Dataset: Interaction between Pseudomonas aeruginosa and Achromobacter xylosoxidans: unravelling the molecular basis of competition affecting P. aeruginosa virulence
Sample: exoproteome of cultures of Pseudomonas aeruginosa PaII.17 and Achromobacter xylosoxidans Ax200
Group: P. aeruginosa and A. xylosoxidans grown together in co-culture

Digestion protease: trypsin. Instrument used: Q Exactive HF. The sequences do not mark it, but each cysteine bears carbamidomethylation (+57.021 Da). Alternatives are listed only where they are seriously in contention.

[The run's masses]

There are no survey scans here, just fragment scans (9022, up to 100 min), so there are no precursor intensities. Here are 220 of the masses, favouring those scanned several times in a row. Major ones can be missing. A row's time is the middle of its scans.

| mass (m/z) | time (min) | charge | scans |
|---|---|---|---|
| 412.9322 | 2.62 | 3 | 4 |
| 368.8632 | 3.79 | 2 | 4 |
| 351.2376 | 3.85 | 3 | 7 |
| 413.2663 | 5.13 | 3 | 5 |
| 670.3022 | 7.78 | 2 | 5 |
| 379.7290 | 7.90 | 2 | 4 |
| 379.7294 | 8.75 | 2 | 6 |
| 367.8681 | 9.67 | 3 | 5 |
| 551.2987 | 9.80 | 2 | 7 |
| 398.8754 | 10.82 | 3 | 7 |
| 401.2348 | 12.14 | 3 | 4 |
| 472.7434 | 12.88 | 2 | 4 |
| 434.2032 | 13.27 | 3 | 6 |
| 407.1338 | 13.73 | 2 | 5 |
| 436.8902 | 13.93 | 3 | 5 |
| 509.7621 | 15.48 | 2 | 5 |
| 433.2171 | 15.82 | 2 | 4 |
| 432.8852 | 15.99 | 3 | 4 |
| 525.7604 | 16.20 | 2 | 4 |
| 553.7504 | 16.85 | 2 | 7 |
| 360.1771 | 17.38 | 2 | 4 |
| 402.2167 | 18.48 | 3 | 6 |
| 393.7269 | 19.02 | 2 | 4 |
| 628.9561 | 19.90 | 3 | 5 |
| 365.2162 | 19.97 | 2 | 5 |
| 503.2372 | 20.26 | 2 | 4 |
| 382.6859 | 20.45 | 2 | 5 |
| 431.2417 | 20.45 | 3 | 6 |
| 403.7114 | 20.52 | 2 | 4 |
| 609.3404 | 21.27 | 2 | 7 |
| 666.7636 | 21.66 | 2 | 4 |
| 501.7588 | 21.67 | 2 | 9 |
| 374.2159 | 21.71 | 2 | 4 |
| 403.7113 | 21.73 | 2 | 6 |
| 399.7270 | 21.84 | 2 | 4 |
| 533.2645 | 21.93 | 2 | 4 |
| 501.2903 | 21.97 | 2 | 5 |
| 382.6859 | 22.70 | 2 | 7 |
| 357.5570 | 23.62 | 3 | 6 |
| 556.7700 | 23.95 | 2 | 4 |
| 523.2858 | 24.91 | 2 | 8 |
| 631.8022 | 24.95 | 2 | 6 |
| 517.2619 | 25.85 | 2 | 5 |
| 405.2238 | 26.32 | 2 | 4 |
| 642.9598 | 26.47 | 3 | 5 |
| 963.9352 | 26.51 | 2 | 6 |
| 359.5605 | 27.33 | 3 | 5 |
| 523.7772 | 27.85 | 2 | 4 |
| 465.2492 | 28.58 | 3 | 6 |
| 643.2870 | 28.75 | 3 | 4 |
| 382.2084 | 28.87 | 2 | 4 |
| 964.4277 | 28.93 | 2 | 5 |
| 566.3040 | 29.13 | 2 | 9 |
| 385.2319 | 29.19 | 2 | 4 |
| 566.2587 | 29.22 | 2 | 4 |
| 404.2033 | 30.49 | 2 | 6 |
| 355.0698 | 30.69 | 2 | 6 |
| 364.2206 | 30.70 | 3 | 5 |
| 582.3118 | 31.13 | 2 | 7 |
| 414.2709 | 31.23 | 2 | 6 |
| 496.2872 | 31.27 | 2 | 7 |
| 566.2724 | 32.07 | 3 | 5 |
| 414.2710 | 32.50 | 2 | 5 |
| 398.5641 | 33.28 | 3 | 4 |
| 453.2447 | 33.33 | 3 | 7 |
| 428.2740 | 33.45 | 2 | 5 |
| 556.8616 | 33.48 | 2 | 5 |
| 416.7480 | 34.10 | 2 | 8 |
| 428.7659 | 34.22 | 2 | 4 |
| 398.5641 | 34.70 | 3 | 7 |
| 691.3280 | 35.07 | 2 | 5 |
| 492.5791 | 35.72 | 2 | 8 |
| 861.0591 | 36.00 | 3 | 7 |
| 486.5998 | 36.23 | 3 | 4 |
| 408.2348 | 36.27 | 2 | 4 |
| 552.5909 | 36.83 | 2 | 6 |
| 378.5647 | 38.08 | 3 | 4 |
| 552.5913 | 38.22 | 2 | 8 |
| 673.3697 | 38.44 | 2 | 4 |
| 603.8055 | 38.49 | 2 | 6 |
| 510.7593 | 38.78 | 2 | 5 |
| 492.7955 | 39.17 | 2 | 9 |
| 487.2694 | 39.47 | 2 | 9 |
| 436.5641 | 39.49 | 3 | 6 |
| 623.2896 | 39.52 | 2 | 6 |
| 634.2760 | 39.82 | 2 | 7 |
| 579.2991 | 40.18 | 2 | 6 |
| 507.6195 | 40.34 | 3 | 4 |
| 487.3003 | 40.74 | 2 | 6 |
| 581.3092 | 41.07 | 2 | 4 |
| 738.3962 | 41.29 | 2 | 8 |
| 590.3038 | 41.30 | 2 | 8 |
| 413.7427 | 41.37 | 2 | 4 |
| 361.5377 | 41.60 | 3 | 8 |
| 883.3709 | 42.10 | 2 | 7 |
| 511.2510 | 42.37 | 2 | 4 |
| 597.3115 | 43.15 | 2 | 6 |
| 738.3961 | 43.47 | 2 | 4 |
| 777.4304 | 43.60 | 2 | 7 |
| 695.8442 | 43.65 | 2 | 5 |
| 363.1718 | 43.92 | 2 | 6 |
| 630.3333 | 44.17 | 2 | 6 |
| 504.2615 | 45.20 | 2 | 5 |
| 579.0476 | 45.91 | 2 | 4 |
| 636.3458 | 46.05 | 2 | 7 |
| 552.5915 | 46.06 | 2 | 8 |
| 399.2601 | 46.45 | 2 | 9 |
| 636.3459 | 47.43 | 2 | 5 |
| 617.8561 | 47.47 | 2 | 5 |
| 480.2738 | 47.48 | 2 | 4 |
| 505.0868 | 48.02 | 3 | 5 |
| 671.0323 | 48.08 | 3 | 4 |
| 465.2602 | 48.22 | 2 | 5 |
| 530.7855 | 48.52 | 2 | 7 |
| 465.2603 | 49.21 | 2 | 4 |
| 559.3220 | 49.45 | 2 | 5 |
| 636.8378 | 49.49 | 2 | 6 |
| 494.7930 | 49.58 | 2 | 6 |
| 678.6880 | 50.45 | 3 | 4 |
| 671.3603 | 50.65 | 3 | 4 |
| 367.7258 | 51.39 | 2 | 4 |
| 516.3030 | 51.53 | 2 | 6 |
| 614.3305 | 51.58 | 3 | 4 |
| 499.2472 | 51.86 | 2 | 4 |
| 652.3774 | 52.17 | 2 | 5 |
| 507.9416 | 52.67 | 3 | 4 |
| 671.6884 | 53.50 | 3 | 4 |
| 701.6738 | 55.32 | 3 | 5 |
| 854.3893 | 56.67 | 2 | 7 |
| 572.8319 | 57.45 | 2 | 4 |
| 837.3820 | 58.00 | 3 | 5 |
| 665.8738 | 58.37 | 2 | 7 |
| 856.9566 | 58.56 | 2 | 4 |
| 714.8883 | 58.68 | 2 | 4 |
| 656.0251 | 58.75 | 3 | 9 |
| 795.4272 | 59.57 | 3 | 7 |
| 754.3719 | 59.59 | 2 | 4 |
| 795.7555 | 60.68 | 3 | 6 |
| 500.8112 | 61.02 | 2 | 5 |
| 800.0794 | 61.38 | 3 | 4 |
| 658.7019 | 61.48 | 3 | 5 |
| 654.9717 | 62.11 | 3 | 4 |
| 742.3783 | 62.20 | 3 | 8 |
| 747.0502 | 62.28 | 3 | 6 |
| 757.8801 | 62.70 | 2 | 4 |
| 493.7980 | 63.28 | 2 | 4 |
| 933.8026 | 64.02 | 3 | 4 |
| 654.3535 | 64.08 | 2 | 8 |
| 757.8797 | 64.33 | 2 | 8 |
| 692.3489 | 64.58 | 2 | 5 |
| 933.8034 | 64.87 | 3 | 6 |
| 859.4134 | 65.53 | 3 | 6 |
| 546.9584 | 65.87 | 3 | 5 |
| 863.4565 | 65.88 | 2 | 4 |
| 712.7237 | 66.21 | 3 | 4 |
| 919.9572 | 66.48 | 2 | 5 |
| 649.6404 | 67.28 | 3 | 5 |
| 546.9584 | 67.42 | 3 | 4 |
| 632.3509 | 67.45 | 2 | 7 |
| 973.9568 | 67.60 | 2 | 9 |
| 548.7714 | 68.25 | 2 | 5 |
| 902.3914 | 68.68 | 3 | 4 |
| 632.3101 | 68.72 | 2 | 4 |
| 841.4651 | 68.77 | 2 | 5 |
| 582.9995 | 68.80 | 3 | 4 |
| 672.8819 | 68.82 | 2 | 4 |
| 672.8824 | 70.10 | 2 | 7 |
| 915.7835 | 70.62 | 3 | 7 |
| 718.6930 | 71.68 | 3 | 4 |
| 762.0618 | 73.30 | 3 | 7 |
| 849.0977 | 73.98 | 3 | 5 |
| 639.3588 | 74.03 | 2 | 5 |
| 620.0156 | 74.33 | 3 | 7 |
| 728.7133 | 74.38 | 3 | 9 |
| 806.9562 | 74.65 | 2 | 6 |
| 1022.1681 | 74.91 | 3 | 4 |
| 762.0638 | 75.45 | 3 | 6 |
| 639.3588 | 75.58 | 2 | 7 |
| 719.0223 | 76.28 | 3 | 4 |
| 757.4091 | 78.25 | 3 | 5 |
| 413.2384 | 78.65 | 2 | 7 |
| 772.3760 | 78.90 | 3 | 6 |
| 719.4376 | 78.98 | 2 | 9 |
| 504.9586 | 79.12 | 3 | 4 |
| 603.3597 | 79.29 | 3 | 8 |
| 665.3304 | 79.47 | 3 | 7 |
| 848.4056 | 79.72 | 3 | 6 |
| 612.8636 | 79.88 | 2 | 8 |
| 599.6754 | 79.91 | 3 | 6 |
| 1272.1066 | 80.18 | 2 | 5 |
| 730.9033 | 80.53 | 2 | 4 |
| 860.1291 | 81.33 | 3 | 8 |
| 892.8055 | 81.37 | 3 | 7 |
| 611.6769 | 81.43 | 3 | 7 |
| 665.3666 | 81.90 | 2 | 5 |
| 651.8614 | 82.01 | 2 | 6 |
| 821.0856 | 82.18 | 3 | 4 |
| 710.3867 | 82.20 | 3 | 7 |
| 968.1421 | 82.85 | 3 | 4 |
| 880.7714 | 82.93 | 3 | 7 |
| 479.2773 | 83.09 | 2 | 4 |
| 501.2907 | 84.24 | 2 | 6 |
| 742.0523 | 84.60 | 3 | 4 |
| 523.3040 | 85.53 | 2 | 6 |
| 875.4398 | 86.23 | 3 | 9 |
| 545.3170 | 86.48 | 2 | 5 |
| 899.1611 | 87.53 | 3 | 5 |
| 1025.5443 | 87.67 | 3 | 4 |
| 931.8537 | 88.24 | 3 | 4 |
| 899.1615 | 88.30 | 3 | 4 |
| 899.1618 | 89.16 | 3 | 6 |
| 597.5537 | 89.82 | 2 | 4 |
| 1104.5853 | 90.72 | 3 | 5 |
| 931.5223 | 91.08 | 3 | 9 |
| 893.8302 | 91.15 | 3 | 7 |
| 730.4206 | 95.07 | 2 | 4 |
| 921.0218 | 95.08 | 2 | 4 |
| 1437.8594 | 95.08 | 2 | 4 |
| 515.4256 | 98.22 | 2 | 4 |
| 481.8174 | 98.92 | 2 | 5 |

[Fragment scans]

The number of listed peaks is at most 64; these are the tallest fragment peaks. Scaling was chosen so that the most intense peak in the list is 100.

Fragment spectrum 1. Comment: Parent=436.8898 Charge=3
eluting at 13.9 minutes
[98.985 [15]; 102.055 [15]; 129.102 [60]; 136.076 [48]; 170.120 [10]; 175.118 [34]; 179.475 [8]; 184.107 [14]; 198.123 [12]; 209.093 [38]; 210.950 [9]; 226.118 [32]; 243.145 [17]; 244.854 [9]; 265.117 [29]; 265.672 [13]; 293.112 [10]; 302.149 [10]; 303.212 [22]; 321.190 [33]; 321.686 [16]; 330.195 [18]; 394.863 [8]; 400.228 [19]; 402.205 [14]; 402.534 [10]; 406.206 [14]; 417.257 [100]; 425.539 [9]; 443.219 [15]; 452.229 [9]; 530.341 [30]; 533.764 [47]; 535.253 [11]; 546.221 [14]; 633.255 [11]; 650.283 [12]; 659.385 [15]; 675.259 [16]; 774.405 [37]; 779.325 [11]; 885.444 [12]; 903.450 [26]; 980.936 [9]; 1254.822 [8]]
Putative peptide: NKYEDEINKR
Conf.: almost certain
From: Keratin, type II cytoskeletal 1 (KRT1, P04264, Homo sapiens) (or a close relative), a common contaminant
What each peak is: 102.055 is immonium E, 136.076 is immonium Y, 175.118 is y1, 226.118 is b2-NH3, 243.145 is b2, 265.117 is int(YE-CO), 265.672 is y4++, 293.112 is int(YE), 303.212 is y2, 321.190 is y5-H2O++, 321.686 is y5-NH3++, 330.195 is y5++, 400.228 is y3-NH3, 406.206 is b3, 417.257 is y3, 443.219 is y7-H2O++, 452.229 is y7++, 530.341 is y4, 533.764 is y8++, 535.253 is b4, 633.255 is b5-NH3, 650.283 is b5, 659.385 is y5, 774.405 is y6, 779.325 is b6, 885.444 is y7-H2O, 903.450 is y7

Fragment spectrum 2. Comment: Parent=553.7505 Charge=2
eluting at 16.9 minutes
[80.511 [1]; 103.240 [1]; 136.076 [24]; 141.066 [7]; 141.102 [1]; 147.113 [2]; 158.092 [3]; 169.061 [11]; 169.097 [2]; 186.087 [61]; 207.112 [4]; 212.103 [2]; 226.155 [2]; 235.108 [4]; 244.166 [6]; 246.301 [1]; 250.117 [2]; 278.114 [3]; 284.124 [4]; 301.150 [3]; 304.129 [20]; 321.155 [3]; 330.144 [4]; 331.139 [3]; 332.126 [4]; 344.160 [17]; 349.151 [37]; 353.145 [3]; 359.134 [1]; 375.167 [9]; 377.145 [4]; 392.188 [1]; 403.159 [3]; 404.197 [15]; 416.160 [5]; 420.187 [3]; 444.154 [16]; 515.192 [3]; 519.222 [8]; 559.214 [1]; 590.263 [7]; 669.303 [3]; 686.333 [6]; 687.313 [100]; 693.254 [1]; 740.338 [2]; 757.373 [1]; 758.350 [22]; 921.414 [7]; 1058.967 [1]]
Putative peptide: ANYAPAN(+0.98)CPK
Conf.: almost certain
From: Pilin (pilA, Q8KQ18, Pseudomonas aeruginosa)
What each peak is: 136.076 is immonium Y, 141.102 is int(AP-CO), 147.113 is y1, 158.092 is a2, 169.061 is b2-NH3, 169.097 is int(AP), 186.087 is b2, 207.112 is int(YA-CO), 226.155 is y2-H2O, 235.108 is int(YA), 244.166 is y2, 250.117 is int(NY-CO), 278.114 is int(NY), 284.124 is int(PAN(+0.98)), 321.155 is a3, 331.139 is b3-H2O, 332.126 is b3-NH3, 344.160 is y6++, 349.151 is b3, 403.159 is b4-NH3, 404.197 is y3, 420.187 is b4, 444.154 is int(PAN(+0.98)C), 519.222 is y4, 590.263 is y5, 687.313 is y6, 758.350 is y7, 921.414 is y8

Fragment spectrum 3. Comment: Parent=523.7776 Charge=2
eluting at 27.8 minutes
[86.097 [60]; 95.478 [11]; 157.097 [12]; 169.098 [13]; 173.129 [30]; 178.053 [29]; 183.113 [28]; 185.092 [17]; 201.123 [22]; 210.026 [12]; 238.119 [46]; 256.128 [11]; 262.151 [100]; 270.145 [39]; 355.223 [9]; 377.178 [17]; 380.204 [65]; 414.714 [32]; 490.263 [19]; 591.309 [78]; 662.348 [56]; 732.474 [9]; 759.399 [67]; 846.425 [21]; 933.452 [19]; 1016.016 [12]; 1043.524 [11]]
Putative peptide: LSSPATLN(+0.98)SR
Conf.: almost certain
From: Trypsin (P00761, Sus scrofa), a common contaminant
What each peak is: 86.097 is immonium L/I, 157.097 is int(SP-CO), 169.098 is int(PA), 173.129 is a2, 183.113 is b2-H2O, 185.092 is int(SP), 201.123 is b2, 238.119 is int(SPA-H2O), 256.128 is int(SPA), 262.151 is y2, 270.145 is b3-H2O, 377.178 is y3, 380.204 is y7++, 414.714 is y8-H2O++, 490.263 is y4, 591.309 is y5, 662.348 is y6, 759.399 is y7, 846.425 is y8

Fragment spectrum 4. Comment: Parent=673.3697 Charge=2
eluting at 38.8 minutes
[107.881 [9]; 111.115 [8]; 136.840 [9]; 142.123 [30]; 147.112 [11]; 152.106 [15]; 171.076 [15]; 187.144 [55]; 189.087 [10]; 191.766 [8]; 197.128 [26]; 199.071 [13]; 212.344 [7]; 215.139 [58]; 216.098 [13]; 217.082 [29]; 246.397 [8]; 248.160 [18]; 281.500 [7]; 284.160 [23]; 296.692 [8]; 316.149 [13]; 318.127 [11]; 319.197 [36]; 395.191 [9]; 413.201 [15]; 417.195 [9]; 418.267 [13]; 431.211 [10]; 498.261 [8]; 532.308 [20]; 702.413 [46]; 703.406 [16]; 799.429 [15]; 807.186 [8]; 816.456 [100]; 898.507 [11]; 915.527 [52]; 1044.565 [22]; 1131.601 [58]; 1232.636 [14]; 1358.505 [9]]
Putative peptide: LTSQ(+0.98)VNGLNVATK
Conf.: almost certain
From: A-type flagellin (fliC, P21184, Pseudomonas aeruginosa)
What each peak is: 147.112 is y1, 171.076 is int(TS-H2O), 187.144 is a2, 189.087 is int(TS), 197.128 is b2-H2O, 199.071 is int(SQ(+0.98)-H2O), 215.139 is b2, 217.082 is int(SQ(+0.98)), 248.160 is y2, 284.160 is b3-H2O, 316.149 is int(SQ(+0.98)V), 318.127 is int(TSQ(+0.98)), 319.197 is y3, 413.201 is b4-H2O, 417.195 is int(TSQ(+0.98)V), 418.267 is y4, 431.211 is b4, 532.308 is y5, 702.413 is y7, 799.429 is y8-NH3, 816.456 is y8, 898.507 is y9-NH3, 915.527 is y9, 1044.565 is y10, 1131.601 is y11, 1232.636 is y12

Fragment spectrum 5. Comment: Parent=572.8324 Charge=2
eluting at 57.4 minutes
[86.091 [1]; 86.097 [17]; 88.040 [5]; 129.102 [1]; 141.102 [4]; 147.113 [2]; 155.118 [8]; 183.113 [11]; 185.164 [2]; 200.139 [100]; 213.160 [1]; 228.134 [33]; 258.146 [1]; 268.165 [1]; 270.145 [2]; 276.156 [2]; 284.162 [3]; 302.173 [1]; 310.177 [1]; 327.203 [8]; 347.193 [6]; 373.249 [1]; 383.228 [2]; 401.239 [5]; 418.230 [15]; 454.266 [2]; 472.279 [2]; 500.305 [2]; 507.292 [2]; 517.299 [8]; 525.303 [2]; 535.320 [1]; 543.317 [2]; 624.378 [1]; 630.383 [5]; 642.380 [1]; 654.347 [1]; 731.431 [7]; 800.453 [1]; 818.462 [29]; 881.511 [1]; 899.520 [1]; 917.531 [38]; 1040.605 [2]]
Putative peptide: NIVSTLVAAEK
Conf.: almost certain
From: A-type flagellar hook-associated protein 2 (fliD, O33421, Pseudomonas aeruginosa)
What each peak is: 86.097 is immonium L/I, 129.102 is y1-H2O, 147.113 is y1, 185.164 is int(IV-CO), 200.139 is a2, 213.160 is int(IV), 228.134 is b2, 258.146 is y2-H2O, 276.156 is y2, 284.162 is int(STL-H2O), 302.173 is int(STL), 310.177 is b3-NH3, 327.203 is b3, 347.193 is y3, 401.239 is int(IVST), 418.230 is y4, 517.299 is y5, 630.383 is y6, 731.431 is y7, 800.453 is y8-H2O, 818.462 is y8, 899.520 is y9-H2O, 917.531 is y9

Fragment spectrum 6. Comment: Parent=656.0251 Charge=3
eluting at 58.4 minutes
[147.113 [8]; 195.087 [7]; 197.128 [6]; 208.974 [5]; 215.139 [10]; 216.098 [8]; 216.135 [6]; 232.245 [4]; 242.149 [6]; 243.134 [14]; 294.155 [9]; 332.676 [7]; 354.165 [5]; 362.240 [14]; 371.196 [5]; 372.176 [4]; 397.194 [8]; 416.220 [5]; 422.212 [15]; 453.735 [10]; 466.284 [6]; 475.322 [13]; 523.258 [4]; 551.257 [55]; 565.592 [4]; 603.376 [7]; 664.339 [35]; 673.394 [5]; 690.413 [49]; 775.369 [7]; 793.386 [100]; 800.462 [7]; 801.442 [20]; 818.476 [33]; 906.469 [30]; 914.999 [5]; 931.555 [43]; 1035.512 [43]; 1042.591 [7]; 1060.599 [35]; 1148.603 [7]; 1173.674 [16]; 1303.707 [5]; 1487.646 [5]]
Putative peptide: HGVQELEIELQSQLSKK
Conf.: almost certain
From: Keratin, type I cytoskeletal 9 (KRT9, P35527, Homo sapiens) (or a close relative), a common contaminant
What each peak is: 147.113 is y1, 195.087 is b2, 215.139 is int(EL-CO), 216.098 is int(QS), 216.135 is int(SK), 242.149 is int(LQ), 243.134 is int(EL), 294.155 is b3, 332.676 is b6++, 354.165 is int(ELE-H2O), 362.240 is y3, 372.176 is int(ELE), 397.194 is b7++, 422.212 is b4, 453.735 is b8++, 466.284 is y8++, 475.322 is y4, 523.258 is a5, 551.257 is b5, 603.376 is y5, 664.339 is b6, 673.394 is y6-NH3, 690.413 is y6, 775.369 is b7-H2O, 793.386 is b7, 800.462 is y7-H2O, 801.442 is y7-NH3, 818.476 is y7, 906.469 is b8, 914.999 is y16++, 931.555 is y8, 1035.512 is b9, 1042.591 is y9-H2O, 1060.599 is y9, 1148.603 is b10, 1173.674 is y10

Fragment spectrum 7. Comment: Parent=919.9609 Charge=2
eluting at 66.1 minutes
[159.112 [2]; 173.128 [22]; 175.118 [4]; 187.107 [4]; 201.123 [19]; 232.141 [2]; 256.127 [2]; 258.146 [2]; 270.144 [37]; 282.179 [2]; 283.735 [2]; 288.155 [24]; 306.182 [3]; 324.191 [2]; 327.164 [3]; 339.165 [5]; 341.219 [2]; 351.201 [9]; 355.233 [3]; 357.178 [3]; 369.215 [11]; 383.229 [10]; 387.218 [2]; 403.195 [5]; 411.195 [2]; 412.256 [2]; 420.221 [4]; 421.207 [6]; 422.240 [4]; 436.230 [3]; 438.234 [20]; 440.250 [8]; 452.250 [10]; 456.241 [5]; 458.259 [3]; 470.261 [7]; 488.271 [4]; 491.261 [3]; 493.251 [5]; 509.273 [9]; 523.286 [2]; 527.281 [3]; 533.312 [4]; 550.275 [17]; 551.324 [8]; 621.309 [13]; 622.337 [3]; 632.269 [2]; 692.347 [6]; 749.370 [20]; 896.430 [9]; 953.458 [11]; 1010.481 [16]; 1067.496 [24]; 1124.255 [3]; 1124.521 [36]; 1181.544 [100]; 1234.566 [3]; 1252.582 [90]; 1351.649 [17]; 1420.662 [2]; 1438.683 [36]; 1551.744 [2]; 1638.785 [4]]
Putative peptide: SISISVAGGGGGFGAAGGFGGR
Conf.: almost certain
From: Keratin, type II cytoskeletal 2 epidermal (KRT2, P35908, Homo sapiens) (or a close relative), a common contaminant
What each peak is: 159.112 is int(SV-CO), 173.128 is a2, 175.118 is y1, 187.107 is int(SV), 201.123 is b2, 232.141 is y2, 258.146 is int(SVA), 270.144 is b3-H2O, 288.155 is b3, 383.229 is b4-H2O, 436.230 is y4, 470.261 is b5-H2O, 488.271 is b5, 493.251 is y5, 550.275 is y6, 621.309 is y7, 692.347 is y8, 749.370 is y9, 896.430 is y10, 953.458 is y11, 1010.481 is y12, 1067.496 is y13, 1124.521 is y14, 1181.544 is y15, 1252.582 is y16, 1351.649 is y17, 1420.662 is y18-H2O, 1438.683 is y18, 1638.785 is y20

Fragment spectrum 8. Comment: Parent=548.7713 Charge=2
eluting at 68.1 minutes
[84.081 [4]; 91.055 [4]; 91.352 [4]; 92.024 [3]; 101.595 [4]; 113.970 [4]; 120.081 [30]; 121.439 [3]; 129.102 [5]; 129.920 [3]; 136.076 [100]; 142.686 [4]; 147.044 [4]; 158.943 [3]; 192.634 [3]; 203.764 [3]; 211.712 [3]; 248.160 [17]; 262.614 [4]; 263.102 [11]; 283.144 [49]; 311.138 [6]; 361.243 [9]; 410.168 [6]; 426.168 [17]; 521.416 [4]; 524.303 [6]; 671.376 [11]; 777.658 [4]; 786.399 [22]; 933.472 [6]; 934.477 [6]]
Putative peptide: YFDFYITK
Conf.: almost certain
From: Chitin-binding protein CbpD (cbpD, Q9I589, Pseudomonas aeruginosa) (or a close relative)
What each peak is: 84.081 is immonium K-NH3, 120.081 is immonium F, 129.102 is y1-H2O, 136.076 is immonium Y, 248.160 is y2, 263.102 is int(FD), 283.144 is a2, 311.138 is b2, 361.243 is y3, 410.168 is int(FDF), 426.168 is b3, 524.303 is y4, 671.376 is y5, 786.399 is y6, 933.472 is y7, 934.477 is y7 M+1

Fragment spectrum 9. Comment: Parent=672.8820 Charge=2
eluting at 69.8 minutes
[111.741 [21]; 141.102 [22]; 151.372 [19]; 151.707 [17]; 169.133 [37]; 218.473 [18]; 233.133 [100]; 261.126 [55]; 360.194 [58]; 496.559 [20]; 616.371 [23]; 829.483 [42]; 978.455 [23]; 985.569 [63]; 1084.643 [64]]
Putative peptide: M(+15.99)LVGVNVLADAVK
Conf.: highly likely
From: Chaperonin GroEL (groEL, P30718, Pseudomonas aeruginosa)
What each peak is: 233.133 is a2, 261.126 is b2, 360.194 is b3, 616.371 is y6, 829.483 is y8, 985.569 is y10, 1084.643 is y11

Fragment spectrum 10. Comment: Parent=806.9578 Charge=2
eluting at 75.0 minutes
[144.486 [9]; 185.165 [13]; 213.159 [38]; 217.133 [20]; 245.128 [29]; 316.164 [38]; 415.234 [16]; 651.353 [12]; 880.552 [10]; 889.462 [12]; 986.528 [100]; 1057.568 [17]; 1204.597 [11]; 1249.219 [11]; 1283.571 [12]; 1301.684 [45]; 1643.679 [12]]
Putative peptide: VIVPFAPGGSTDIIAR
Conf.: highly likely
From: Tripartite tricarboxylate transporter substrate binding protein BugE (DY367_09785, A0A424WFI2, Alcaligenes xylosoxydans)
What each peak is: 185.165 is a2, 213.159 is b2, 217.133 is int(PF-CO), 245.128 is int(PF), 316.164 is int(PFA), 415.234 is int(VPFA), 651.353 is y13++, 889.462 is y9, 986.528 is y10, 1057.568 is y11, 1301.684 is y13

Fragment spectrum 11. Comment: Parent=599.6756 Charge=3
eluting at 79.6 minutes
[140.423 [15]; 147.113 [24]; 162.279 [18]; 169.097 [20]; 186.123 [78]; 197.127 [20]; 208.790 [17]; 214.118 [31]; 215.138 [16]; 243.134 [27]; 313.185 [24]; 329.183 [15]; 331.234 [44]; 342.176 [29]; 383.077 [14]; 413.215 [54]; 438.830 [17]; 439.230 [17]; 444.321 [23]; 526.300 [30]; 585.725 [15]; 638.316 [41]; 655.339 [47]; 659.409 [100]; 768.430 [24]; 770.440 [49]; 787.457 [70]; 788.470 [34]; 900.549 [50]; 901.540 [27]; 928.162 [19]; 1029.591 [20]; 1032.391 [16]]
Putative peptide: NVQALEIELQSQLALK
Conf.: almost certain
From: Keratin, type I cytoskeletal 10 (KRT10, P13645, Homo sapiens) (or a close relative), a common contaminant
What each peak is: 147.113 is y1, 186.123 is a2, 214.118 is b2, 215.138 is int(LE-CO), 243.134 is int(LE), 313.185 is int(QAL), 329.183 is int(LQS), 331.234 is y3, 342.176 is b3, 413.215 is b4, 444.321 is y4, 526.300 is b5, 638.316 is b6-NH3, 655.339 is b6, 659.409 is y6, 768.430 is b7, 770.440 is y7-NH3, 787.457 is y7, 900.549 is y8, 1029.591 is y9

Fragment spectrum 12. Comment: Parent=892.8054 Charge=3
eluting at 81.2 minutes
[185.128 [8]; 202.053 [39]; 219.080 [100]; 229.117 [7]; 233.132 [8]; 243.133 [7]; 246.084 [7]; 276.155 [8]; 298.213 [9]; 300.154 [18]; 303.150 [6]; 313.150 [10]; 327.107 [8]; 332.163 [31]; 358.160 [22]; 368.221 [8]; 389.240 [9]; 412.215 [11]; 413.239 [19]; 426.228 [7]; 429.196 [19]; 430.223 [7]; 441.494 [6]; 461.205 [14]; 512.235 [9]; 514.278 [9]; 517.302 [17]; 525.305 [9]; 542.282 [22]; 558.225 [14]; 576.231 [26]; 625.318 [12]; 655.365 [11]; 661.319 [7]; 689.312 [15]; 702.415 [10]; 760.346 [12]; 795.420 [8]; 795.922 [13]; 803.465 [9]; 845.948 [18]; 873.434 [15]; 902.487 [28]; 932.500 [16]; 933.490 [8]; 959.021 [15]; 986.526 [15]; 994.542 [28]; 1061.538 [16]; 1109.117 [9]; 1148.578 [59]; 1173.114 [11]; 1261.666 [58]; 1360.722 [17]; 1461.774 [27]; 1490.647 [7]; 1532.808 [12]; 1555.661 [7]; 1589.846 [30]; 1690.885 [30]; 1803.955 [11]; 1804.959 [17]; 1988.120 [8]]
Putative peptide: AM(+15.99)LEDIAILTGATVISEETGKQLEK
Conf.: almost certain
From: Chaperonin GroEL (groEL, A0A1R1JRB9, Alcaligenes xylosoxydans)
What each peak is: 185.128 is int(IA), 219.080 is b2, 229.117 is int(DI), 243.133 is int(LE), 276.155 is y2, 298.213 is int(IAI), 300.154 is int(DIA), 332.163 is b3, 358.160 is int(LED), 389.240 is y3, 413.239 is int(DIAI), 429.196 is int(EDIA), 461.205 is b4, 512.235 is b5-CH4SO, 517.302 is y4, 558.225 is b5-H2O, 576.231 is b5, 625.318 is b6-CH4SO, 661.319 is a6, 689.312 is b6, 702.415 is y6, 760.346 is b7, 795.420 is y15++, 795.922 is y15++ M+1, 803.465 is y7, 845.948 is y16++, 873.434 is b8, 902.487 is y17++, 932.500 is y8, 959.021 is y18++, 986.526 is b9, 994.542 is y19++, 1061.538 is y9, 1148.578 is y10, 1173.114 is y22++, 1261.666 is y11, 1360.722 is y12, 1461.774 is y13, 1532.808 is y14, 1589.846 is y15, 1690.885 is y16, 1803.955 is y17, 1804.959 is y17 M+1, 1988.120 is y19

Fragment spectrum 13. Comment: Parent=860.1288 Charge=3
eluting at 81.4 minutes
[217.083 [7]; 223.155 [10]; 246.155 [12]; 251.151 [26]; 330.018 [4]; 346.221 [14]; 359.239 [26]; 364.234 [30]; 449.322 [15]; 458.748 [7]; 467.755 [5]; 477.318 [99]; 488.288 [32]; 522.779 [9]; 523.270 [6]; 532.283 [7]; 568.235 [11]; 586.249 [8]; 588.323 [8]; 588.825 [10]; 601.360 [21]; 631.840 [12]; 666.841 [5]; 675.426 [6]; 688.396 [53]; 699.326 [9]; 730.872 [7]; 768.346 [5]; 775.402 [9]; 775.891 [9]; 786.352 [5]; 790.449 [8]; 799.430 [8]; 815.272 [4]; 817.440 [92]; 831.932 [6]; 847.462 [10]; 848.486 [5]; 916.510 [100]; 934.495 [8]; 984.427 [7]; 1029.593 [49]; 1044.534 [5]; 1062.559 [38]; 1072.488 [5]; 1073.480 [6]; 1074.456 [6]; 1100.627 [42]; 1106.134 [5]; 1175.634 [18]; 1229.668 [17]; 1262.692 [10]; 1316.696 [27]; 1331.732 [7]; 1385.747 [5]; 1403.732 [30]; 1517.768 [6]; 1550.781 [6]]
Putative peptide: HILIPTDGSQLSSEALVESLELAR
Conf.: almost certain
From: Universal stress protein (O9570_28565, A0A9P1RMJ6, Alcaligenes xylosoxydans)
What each peak is: 217.083 is int(TD), 223.155 is a2, 246.155 is y2, 251.151 is b2, 346.221 is b3-H2O, 359.239 is y3, 364.234 is b3, 449.322 is a4, 458.748 is b9-H2O++, 467.755 is b9++, 477.318 is b4, 488.288 is y4, 522.779 is b10-H2O++, 523.270 is b10-NH3++, 586.249 is int(PTDGSQ), 588.323 is b11++, 588.825 is b11++ M+1, 601.360 is y5, 631.840 is b12++, 666.841 is b13-NH3++, 675.426 is b6, 688.396 is y6, 730.872 is b14-H2O++, 775.402 is b15++, 790.449 is b7, 799.430 is y7-H2O, 817.440 is y7, 831.932 is b16++, 847.462 is b8, 916.510 is y8, 934.495 is b9, 1029.593 is y9, 1044.534 is b10-H2O, 1062.559 is b10, 1100.627 is y10, 1175.634 is b11, 1229.668 is y11, 1262.692 is b12, 1316.696 is y12, 1385.747 is y13-H2O, 1403.732 is y13

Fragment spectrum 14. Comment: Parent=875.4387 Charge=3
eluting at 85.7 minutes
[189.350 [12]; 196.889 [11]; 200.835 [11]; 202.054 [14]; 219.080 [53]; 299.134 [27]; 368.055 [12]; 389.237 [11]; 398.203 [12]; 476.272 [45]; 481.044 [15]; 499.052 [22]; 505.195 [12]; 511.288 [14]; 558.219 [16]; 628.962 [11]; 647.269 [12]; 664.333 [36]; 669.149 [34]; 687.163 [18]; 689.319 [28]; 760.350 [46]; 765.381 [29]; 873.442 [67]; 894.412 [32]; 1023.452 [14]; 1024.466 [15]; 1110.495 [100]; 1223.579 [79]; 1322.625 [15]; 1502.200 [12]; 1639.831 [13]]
Putative peptide: AM(+15.99)LEDIAILTGGTVISEETGMSLEK
Conf.: almost certain
From: Chaperonin GroEL (groL, A0A0D6IKY6, Alcaligenes xylosoxydans)
What each peak is: 219.080 is b2, 389.237 is y3, 476.272 is y4, 505.195 is int(M(+15.99)LED), 558.219 is b5-H2O, 664.333 is y6, 689.319 is b6, 760.350 is b7, 765.381 is y7, 873.442 is b8, 894.412 is y8, 1023.452 is y9, 1110.495 is y10, 1223.579 is y11, 1322.625 is y12

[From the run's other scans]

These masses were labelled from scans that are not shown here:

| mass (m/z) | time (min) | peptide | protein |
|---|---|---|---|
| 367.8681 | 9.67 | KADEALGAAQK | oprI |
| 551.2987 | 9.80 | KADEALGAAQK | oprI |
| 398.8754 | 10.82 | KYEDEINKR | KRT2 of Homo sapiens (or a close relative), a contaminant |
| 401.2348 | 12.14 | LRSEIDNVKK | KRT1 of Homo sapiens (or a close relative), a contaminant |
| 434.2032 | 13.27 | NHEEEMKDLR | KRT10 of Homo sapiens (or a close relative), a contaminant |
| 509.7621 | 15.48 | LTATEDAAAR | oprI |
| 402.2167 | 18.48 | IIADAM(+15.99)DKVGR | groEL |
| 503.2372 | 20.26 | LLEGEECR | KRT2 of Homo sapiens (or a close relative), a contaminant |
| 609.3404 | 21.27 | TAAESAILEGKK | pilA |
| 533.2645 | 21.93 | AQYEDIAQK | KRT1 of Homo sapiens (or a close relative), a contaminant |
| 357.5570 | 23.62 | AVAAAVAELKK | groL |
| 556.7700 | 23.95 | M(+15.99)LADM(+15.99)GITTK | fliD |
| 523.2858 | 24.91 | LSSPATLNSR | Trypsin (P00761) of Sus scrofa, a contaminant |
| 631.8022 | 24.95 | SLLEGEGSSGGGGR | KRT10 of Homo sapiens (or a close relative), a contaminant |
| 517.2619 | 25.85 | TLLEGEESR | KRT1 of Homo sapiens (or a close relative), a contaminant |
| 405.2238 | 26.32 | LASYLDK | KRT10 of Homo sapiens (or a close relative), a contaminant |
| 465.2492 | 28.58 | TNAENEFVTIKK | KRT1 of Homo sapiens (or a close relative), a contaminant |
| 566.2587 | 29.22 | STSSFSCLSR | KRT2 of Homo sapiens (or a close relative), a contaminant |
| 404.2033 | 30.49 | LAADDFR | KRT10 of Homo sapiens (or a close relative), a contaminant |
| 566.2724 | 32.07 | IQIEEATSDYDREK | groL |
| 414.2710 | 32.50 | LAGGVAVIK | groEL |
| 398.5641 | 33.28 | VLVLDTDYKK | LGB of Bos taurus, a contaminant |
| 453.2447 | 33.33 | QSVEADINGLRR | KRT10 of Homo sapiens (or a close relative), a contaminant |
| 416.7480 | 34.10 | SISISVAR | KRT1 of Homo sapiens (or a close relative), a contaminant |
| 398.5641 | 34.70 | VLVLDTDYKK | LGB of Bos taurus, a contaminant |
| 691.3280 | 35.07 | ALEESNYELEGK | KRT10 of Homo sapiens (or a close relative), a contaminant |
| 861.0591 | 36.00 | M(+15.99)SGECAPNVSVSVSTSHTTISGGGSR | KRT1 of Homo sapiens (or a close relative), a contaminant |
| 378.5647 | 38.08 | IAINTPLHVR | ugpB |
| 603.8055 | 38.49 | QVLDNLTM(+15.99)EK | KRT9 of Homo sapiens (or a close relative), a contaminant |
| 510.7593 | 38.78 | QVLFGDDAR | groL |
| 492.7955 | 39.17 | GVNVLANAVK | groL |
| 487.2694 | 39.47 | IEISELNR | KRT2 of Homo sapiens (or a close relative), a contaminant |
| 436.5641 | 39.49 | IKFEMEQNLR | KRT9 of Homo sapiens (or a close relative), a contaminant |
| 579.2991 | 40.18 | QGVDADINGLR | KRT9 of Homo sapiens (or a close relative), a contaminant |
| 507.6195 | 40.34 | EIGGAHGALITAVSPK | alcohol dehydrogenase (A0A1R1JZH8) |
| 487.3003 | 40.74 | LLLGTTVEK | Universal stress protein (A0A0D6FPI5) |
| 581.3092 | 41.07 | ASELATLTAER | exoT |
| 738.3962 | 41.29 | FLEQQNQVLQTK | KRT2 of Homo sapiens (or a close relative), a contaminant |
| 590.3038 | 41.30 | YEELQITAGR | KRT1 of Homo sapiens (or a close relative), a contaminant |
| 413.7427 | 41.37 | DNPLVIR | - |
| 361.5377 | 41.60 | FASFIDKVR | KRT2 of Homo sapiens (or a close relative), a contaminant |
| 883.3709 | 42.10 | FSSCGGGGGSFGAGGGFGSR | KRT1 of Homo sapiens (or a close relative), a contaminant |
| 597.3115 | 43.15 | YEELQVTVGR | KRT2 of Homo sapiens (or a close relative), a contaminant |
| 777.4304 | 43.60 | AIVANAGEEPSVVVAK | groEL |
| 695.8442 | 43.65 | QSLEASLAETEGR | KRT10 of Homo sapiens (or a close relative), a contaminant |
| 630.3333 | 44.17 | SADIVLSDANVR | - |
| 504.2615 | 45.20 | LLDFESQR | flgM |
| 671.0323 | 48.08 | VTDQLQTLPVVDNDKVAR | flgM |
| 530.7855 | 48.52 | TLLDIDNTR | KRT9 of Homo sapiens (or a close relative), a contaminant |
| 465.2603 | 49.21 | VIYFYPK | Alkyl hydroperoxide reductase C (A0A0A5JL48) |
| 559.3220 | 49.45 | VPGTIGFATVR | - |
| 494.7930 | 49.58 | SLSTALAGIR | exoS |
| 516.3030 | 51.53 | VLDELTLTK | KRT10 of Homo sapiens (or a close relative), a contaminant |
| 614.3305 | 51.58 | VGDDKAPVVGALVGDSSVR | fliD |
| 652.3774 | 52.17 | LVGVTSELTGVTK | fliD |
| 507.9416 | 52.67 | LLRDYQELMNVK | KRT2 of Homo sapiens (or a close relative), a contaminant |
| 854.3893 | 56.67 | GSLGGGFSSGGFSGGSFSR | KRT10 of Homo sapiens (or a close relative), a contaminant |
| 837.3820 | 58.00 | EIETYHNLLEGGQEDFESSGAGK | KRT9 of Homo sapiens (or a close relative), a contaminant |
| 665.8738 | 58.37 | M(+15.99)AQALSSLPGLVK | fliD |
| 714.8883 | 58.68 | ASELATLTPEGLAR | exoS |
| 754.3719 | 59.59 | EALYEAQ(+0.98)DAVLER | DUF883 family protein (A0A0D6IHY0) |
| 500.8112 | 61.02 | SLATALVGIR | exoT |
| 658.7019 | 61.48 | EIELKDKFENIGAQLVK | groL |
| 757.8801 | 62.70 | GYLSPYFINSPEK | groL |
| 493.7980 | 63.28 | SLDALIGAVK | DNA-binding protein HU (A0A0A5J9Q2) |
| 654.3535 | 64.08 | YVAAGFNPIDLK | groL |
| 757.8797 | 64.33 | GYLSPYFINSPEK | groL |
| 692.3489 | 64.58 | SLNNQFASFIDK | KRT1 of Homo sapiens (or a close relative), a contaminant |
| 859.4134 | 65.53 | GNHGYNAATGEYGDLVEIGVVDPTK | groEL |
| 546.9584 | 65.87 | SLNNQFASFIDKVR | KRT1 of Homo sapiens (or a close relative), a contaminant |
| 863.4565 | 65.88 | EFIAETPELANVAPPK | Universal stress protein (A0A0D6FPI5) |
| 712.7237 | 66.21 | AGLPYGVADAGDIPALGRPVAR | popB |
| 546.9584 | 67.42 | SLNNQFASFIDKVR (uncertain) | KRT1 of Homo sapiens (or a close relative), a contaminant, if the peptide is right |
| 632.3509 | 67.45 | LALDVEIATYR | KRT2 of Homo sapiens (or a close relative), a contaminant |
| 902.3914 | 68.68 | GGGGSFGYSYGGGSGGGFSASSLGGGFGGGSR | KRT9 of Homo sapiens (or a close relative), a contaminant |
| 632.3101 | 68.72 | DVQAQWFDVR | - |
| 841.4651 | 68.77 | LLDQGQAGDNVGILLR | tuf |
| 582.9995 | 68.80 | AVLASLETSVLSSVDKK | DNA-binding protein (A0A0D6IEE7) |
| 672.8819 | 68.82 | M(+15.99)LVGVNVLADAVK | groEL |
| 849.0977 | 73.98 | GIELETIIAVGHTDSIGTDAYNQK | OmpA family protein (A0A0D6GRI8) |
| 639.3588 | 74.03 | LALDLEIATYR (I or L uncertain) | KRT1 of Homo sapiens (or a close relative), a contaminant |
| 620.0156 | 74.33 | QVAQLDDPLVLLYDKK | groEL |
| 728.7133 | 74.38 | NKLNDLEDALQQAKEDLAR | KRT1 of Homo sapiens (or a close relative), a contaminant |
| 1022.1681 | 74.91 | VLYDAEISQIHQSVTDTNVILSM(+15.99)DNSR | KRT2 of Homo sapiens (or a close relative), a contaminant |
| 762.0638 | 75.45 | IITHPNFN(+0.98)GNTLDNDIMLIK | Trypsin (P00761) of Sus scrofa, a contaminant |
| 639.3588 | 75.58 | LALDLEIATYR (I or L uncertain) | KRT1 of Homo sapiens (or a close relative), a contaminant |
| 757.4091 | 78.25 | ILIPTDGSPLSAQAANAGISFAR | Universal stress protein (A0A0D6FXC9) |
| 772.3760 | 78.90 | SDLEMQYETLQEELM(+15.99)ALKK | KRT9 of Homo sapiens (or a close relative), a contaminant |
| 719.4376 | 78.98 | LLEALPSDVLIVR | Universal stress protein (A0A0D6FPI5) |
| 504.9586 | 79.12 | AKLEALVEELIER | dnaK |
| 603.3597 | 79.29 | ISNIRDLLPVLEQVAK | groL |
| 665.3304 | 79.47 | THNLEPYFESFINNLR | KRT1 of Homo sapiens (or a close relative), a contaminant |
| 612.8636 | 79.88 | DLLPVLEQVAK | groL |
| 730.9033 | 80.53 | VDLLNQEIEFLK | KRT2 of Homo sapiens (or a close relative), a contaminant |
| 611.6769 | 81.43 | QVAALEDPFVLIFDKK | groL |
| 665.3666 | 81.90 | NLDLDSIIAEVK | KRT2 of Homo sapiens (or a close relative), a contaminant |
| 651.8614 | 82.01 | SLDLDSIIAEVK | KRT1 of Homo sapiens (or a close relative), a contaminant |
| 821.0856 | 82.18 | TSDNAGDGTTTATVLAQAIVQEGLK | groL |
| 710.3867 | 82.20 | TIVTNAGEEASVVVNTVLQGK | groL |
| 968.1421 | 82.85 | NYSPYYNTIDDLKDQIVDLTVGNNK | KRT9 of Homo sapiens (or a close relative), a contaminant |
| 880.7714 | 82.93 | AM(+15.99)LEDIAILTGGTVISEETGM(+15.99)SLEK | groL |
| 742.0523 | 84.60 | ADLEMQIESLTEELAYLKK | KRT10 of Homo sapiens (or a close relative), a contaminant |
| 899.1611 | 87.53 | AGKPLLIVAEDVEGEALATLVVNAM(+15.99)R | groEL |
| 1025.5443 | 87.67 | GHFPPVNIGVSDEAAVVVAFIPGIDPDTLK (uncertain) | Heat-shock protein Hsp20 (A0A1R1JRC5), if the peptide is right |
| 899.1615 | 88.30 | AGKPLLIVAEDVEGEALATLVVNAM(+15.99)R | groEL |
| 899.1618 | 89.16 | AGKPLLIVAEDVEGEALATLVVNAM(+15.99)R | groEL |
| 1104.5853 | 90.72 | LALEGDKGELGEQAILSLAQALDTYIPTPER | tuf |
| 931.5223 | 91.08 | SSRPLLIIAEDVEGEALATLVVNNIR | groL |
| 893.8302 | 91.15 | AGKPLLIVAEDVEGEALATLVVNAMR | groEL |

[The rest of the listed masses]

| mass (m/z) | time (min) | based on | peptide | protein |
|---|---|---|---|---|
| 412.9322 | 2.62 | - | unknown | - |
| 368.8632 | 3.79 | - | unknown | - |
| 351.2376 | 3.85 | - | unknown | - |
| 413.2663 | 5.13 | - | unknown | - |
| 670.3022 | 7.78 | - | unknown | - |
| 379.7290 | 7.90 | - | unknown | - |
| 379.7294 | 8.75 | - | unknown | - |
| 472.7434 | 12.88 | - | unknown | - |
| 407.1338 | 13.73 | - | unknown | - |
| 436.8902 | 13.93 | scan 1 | NKYEDEINKR | KRT1 of Homo sapiens (or a close relative), a contaminant |
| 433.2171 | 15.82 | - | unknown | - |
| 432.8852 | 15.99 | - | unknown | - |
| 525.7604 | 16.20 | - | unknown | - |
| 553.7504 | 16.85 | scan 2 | ANYAPAN(+0.98)CPK | pilA |
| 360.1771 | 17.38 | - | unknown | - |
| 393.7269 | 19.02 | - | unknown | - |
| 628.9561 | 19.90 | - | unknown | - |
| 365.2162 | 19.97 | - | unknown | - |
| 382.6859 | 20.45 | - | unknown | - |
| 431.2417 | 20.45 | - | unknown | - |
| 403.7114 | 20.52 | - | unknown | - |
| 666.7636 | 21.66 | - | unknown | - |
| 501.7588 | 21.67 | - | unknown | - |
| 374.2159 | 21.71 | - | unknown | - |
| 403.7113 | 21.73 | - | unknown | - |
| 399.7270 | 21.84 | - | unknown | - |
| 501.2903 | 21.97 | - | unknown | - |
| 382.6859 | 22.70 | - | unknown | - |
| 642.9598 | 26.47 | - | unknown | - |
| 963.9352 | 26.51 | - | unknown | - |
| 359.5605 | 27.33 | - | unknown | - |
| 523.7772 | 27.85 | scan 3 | LSSPATLN(+0.98)SR | Trypsin (P00761) of Sus scrofa, a contaminant |
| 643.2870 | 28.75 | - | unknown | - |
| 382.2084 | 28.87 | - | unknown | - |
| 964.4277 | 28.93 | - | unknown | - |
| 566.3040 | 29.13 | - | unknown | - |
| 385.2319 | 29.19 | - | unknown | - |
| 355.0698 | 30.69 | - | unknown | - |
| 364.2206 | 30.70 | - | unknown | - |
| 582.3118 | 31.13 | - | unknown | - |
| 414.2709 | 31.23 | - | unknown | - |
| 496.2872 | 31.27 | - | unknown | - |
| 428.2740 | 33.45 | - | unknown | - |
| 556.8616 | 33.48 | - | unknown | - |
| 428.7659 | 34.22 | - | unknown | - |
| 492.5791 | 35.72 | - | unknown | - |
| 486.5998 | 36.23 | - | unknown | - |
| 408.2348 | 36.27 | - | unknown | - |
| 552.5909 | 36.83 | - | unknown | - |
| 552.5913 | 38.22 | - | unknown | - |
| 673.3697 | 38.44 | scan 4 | LTSQ(+0.98)VNGLNVATK | fliC |
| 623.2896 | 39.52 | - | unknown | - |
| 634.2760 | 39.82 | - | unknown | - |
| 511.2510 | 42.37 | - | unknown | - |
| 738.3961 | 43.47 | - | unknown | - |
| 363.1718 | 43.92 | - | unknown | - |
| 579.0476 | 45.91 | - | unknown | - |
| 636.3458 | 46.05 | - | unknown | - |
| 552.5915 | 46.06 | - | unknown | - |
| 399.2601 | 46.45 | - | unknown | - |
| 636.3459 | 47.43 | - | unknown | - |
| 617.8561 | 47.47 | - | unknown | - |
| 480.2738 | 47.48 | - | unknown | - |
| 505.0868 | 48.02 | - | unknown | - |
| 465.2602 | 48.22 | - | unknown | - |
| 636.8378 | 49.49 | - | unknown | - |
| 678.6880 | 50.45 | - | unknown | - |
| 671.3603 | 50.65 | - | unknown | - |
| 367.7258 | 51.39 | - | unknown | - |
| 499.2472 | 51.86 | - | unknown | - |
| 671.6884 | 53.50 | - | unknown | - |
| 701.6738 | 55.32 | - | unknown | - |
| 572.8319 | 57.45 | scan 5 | NIVSTLVAAEK | fliD |
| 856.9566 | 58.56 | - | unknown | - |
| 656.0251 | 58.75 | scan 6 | HGVQELEIELQSQLSKK | KRT9 of Homo sapiens (or a close relative), a contaminant |
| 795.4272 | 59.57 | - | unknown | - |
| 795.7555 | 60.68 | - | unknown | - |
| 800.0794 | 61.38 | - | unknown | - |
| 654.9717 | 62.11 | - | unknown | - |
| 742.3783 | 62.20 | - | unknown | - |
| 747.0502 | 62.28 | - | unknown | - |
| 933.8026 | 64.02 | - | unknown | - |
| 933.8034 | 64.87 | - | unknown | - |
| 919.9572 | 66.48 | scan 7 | SISISVAGGGGGFGAAGGFGGR | KRT2 of Homo sapiens (or a close relative), a contaminant |
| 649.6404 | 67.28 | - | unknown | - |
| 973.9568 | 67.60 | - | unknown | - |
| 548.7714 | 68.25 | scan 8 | YFDFYITK | cbpD (or a close relative) |
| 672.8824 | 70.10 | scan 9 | M(+15.99)LVGVNVLADAVK | groEL |
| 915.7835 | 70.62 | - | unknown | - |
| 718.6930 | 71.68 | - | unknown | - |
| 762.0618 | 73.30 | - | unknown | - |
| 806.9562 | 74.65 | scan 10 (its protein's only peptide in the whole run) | VIVPFAPGGSTDIIAR | Tripartite tricarboxylate transporter substrate binding protein BugE (A0A424WFI2) (rests on one peptide) |
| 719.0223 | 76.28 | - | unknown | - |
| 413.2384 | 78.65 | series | likely a PEG-type polymer or detergent, in a series with steps of C2H4O | - |
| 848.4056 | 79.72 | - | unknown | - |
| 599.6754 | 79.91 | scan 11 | NVQALEIELQSQLALK | KRT10 of Homo sapiens (or a close relative), a contaminant |
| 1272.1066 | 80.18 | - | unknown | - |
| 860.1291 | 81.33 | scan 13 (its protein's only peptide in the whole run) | HILIPTDGSQLSSEALVESLELAR | Universal stress protein (A0A9P1RMJ6) (rests on one peptide) |
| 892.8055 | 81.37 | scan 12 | AM(+15.99)LEDIAILTGATVISEETGKQLEK | groEL |
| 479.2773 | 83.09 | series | likely a PEG-type polymer or detergent, in a series with steps of C2H4O | - |
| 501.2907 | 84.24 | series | likely a PEG-type polymer or detergent, in a series with steps of C2H4O | - |
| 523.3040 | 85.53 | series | likely a PEG-type polymer or detergent, in a series with steps of C2H4O | - |
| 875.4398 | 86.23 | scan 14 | AM(+15.99)LEDIAILTGGTVISEETGMSLEK | groL |
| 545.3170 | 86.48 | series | likely a PEG-type polymer or detergent, in a series with steps of C2H4O | - |
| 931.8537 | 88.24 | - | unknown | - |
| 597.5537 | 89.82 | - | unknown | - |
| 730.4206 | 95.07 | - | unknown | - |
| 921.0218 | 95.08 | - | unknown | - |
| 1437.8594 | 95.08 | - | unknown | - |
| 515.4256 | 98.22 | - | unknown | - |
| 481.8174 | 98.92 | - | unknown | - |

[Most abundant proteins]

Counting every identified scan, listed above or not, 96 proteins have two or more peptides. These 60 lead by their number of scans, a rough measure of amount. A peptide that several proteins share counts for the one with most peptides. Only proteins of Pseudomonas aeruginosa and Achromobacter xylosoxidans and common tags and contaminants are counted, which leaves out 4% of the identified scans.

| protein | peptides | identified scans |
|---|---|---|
| Chaperonin GroEL (groL, A0A0D6IKY6, Alcaligenes xylosoxydans) | 38 | 174 |
| Keratin, type II cytoskeletal 1 (KRT1, P04264, Homo sapiens), a common contaminant | 39 | 167 |
| Keratin, type I cytoskeletal 10 (KRT10, P13645, Homo sapiens), a common contaminant | 33 | 156 |
| Keratin, type II cytoskeletal 2 epidermal (KRT2, P35908, Homo sapiens), a common contaminant | 45 | 132 |
| Keratin, type I cytoskeletal 9 (KRT9, P35527, Homo sapiens), a common contaminant | 28 | 124 |
| Trypsin (P00761, Sus scrofa), a common contaminant | 7 | 117 |
| Chaperonin GroEL (groEL, A0A1R1JRB9, Alcaligenes xylosoxydans) | 22 | 89 |
| Pilin (pilA, Q8KQ18, Pseudomonas aeruginosa) | 6 | 62 |
| A-type flagellar hook-associated protein 2 (fliD, O33421, Pseudomonas aeruginosa) | 34 | 59 |
| Secreted exoenzyme S (exoS, G3XDA1, Pseudomonas aeruginosa) | 20 | 31 |
| Chaperonin GroEL (groEL, P30718, Pseudomonas aeruginosa) | 16 | 29 |
| Type IV pilus biogenesis factor PilY1 (pilY1, Q9HVM8, Pseudomonas aeruginosa) | 18 | 27 |
| Universal stress protein (O9570_08405, A0A0D6FPI5, Alcaligenes xylosoxydans) | 9 | 26 |
| Exoenzyme T (exoT, Q9I788, Pseudomonas aeruginosa) | 13 | 25 |
| Elongation factor Tu (tuf, A0A109XX44, Alcaligenes xylosoxydans) | 10 | 25 |
| Keratin, type II cytoskeletal 5 (KRT5, P13647, Homo sapiens), a common contaminant | 16 | 20 |
| Beta-lactoglobulin (LGB, P02754, Bos taurus), a common contaminant | 5 | 18 |
| Keratin, type I cytoskeletal 14 (KRT14, P02533, Homo sapiens), a common contaminant | 14 | 17 |
| Type III secretion protein PcrV (pcrV, G3XD49, Pseudomonas aeruginosa) | 10 | 17 |
| A-type flagellin (fliC, P21184, Pseudomonas aeruginosa) | 11 | 15 |
| Negative regulator of flagellin synthesis (flgM, Q9HYP5, Pseudomonas aeruginosa) | 7 | 15 |
| N-acetylmuramoyl-L-alanine amidase (amiD_2, A0A069Q4P8, Pseudomonas aeruginosa) | 7 | 13 |
| Major outer membrane lipoprotein (oprI, P11221, Pseudomonas aeruginosa) | 3 | 13 |
| DNA-binding protein HU-beta (hupB, P05384, Pseudomonas aeruginosa) | 6 | 12 |
| Chaperone protein DnaK (dnaK, A0A1R1JM54, Alcaligenes xylosoxydans) | 9 | 11 |
| Porin (O9570_02580, A0A9W5AC69, Alcaligenes xylosoxydans) | 8 | 10 |
| Universal stress protein (AL504_14925, A0A0D6FXC9, Alcaligenes xylosoxydans) | 3 | 10 |
| Translocator protein PopB (popB, Q9I324, Pseudomonas aeruginosa) | 6 | 9 |
| Retention module-containing protein (O9570_31000, A0A9X3L4W4, Alcaligenes xylosoxydans) | 6 | 8 |
| Phasin (PHA-granule associated protein) (phaP, A0A0D6G817, Alcaligenes xylosoxydans) | 6 | 8 |
| DNA-binding protein (BIZ92_22395, A0A0D6IEE7, Alcaligenes xylosoxydans) | 6 | 8 |
| Chitin-binding protein CbpD (cbpD, Q9I589, Pseudomonas aeruginosa) (or a close relative) | 5 | 8 |
| Heat-shock protein Hsp20 (BIZ92_29085, A0A1R1JRC5, Alcaligenes xylosoxydans) | 5 | 8 |
| OmpA family protein (BIZ92_08760, A0A0D6GRI8, Alcaligenes xylosoxydans) | 4 | 8 |
| Exotoxin A (eta, P11439, Pseudomonas aeruginosa) | 6 | 7 |
| Malate dehydrogenase (mdh, A0A0D6GLZ9, Alcaligenes xylosoxydans) | 6 | 7 |
| Alkyl hydroperoxide reductase C (AL504_12335, A0A0A5JL48, Alcaligenes xylosoxydans) | 5 | 7 |
| Chaperone protein ClpB (clpB, A0A0D6I4R6, Alcaligenes xylosoxydans) | 6 | 6 |
| Cytochrome c' (P00138, Alcaligenes xylosoxydans) | 5 | 6 |
| alcohol dehydrogenase (BIZ92_07505, A0A1R1JZH8, Alcaligenes xylosoxydans) | 5 | 6 |
| Probable dna-binding stress protein (PA0962, Q9I4Z7, Pseudomonas aeruginosa) | 4 | 6 |
| Nucleoside diphosphate kinase (ndk, Q59636, Pseudomonas aeruginosa) | 5 | 5 |
| Dihydrolipoyl dehydrogenase (lpdG, Q9I3D1, Pseudomonas aeruginosa) | 5 | 5 |
| PepD (pepD, O50280, Pseudomonas aeruginosa) | 4 | 5 |
| Dihydrolipoyllysine-residue succinyltransferase component of 2-oxoglutarate dehydrogenase complex (odhB, A0A0M9IV47, Alcaligenes xylosoxydans) | 4 | 5 |
| DNA-binding protein HU (AL504_10080, A0A0A5J9Q2, Alcaligenes xylosoxydans) | 4 | 5 |
| Thioredoxin peroxidase (PA3529, Q9HY81, Pseudomonas aeruginosa) | 3 | 5 |
| Type VI secretion system tube protein Hcp (BIZ92_30075, A0A0D6HUB7, Alcaligenes xylosoxydans) | 3 | 5 |
| Pyrroloquinoline quinone biosynthesis protein PqqE (PA0505, Q9I613, Pseudomonas aeruginosa) | 2 | 5 |
| Elongation factor Tu (tufA, P09591, Pseudomonas aeruginosa) | 4 | 4 |
| VCBS domain-containing protein (O9570_22700, A0A9X3R7F6, Alcaligenes xylosoxydans) | 4 | 4 |
| Flagellin (O9570_25555, A0A9W5AC74, Alcaligenes xylosoxydans) | 4 | 4 |
| Nucleoside diphosphate kinase (ndk, A0A0D6H241, Alcaligenes xylosoxydans) | 3 | 4 |
| Lipoprotein YgdI/YgdR-like SH3-like domain-containing protein (PA2453, Q9I129, Pseudomonas aeruginosa) | 2 | 4 |
| DUF883 family protein (O9570_19895, A0A0D6IHY0, Alcaligenes xylosoxydans) | 2 | 4 |
| Ornithine carbamoyltransferase, catabolic (arcB, P08308, Pseudomonas aeruginosa) | 3 | 3 |
| Putative prophage major tail sheath protein (gpFI, Q02TE1, Pseudomonas aeruginosa) | 3 | 3 |
| Flagellar hook-associated protein 1 (CAZ10_06645, A0A241XTQ6, Pseudomonas aeruginosa) | 3 | 3 |
| methylmalonate-semialdehyde dehydrogenase (CoA acylating) (O9570_02040, A0A0D6GMD5, Alcaligenes xylosoxydans) | 3 | 3 |
| sn-glycerol-3-phosphate-binding periplasmic protein UgpB (ugpB, A0A0D6HJX2, Alcaligenes xylosoxydans) | 3 | 3 |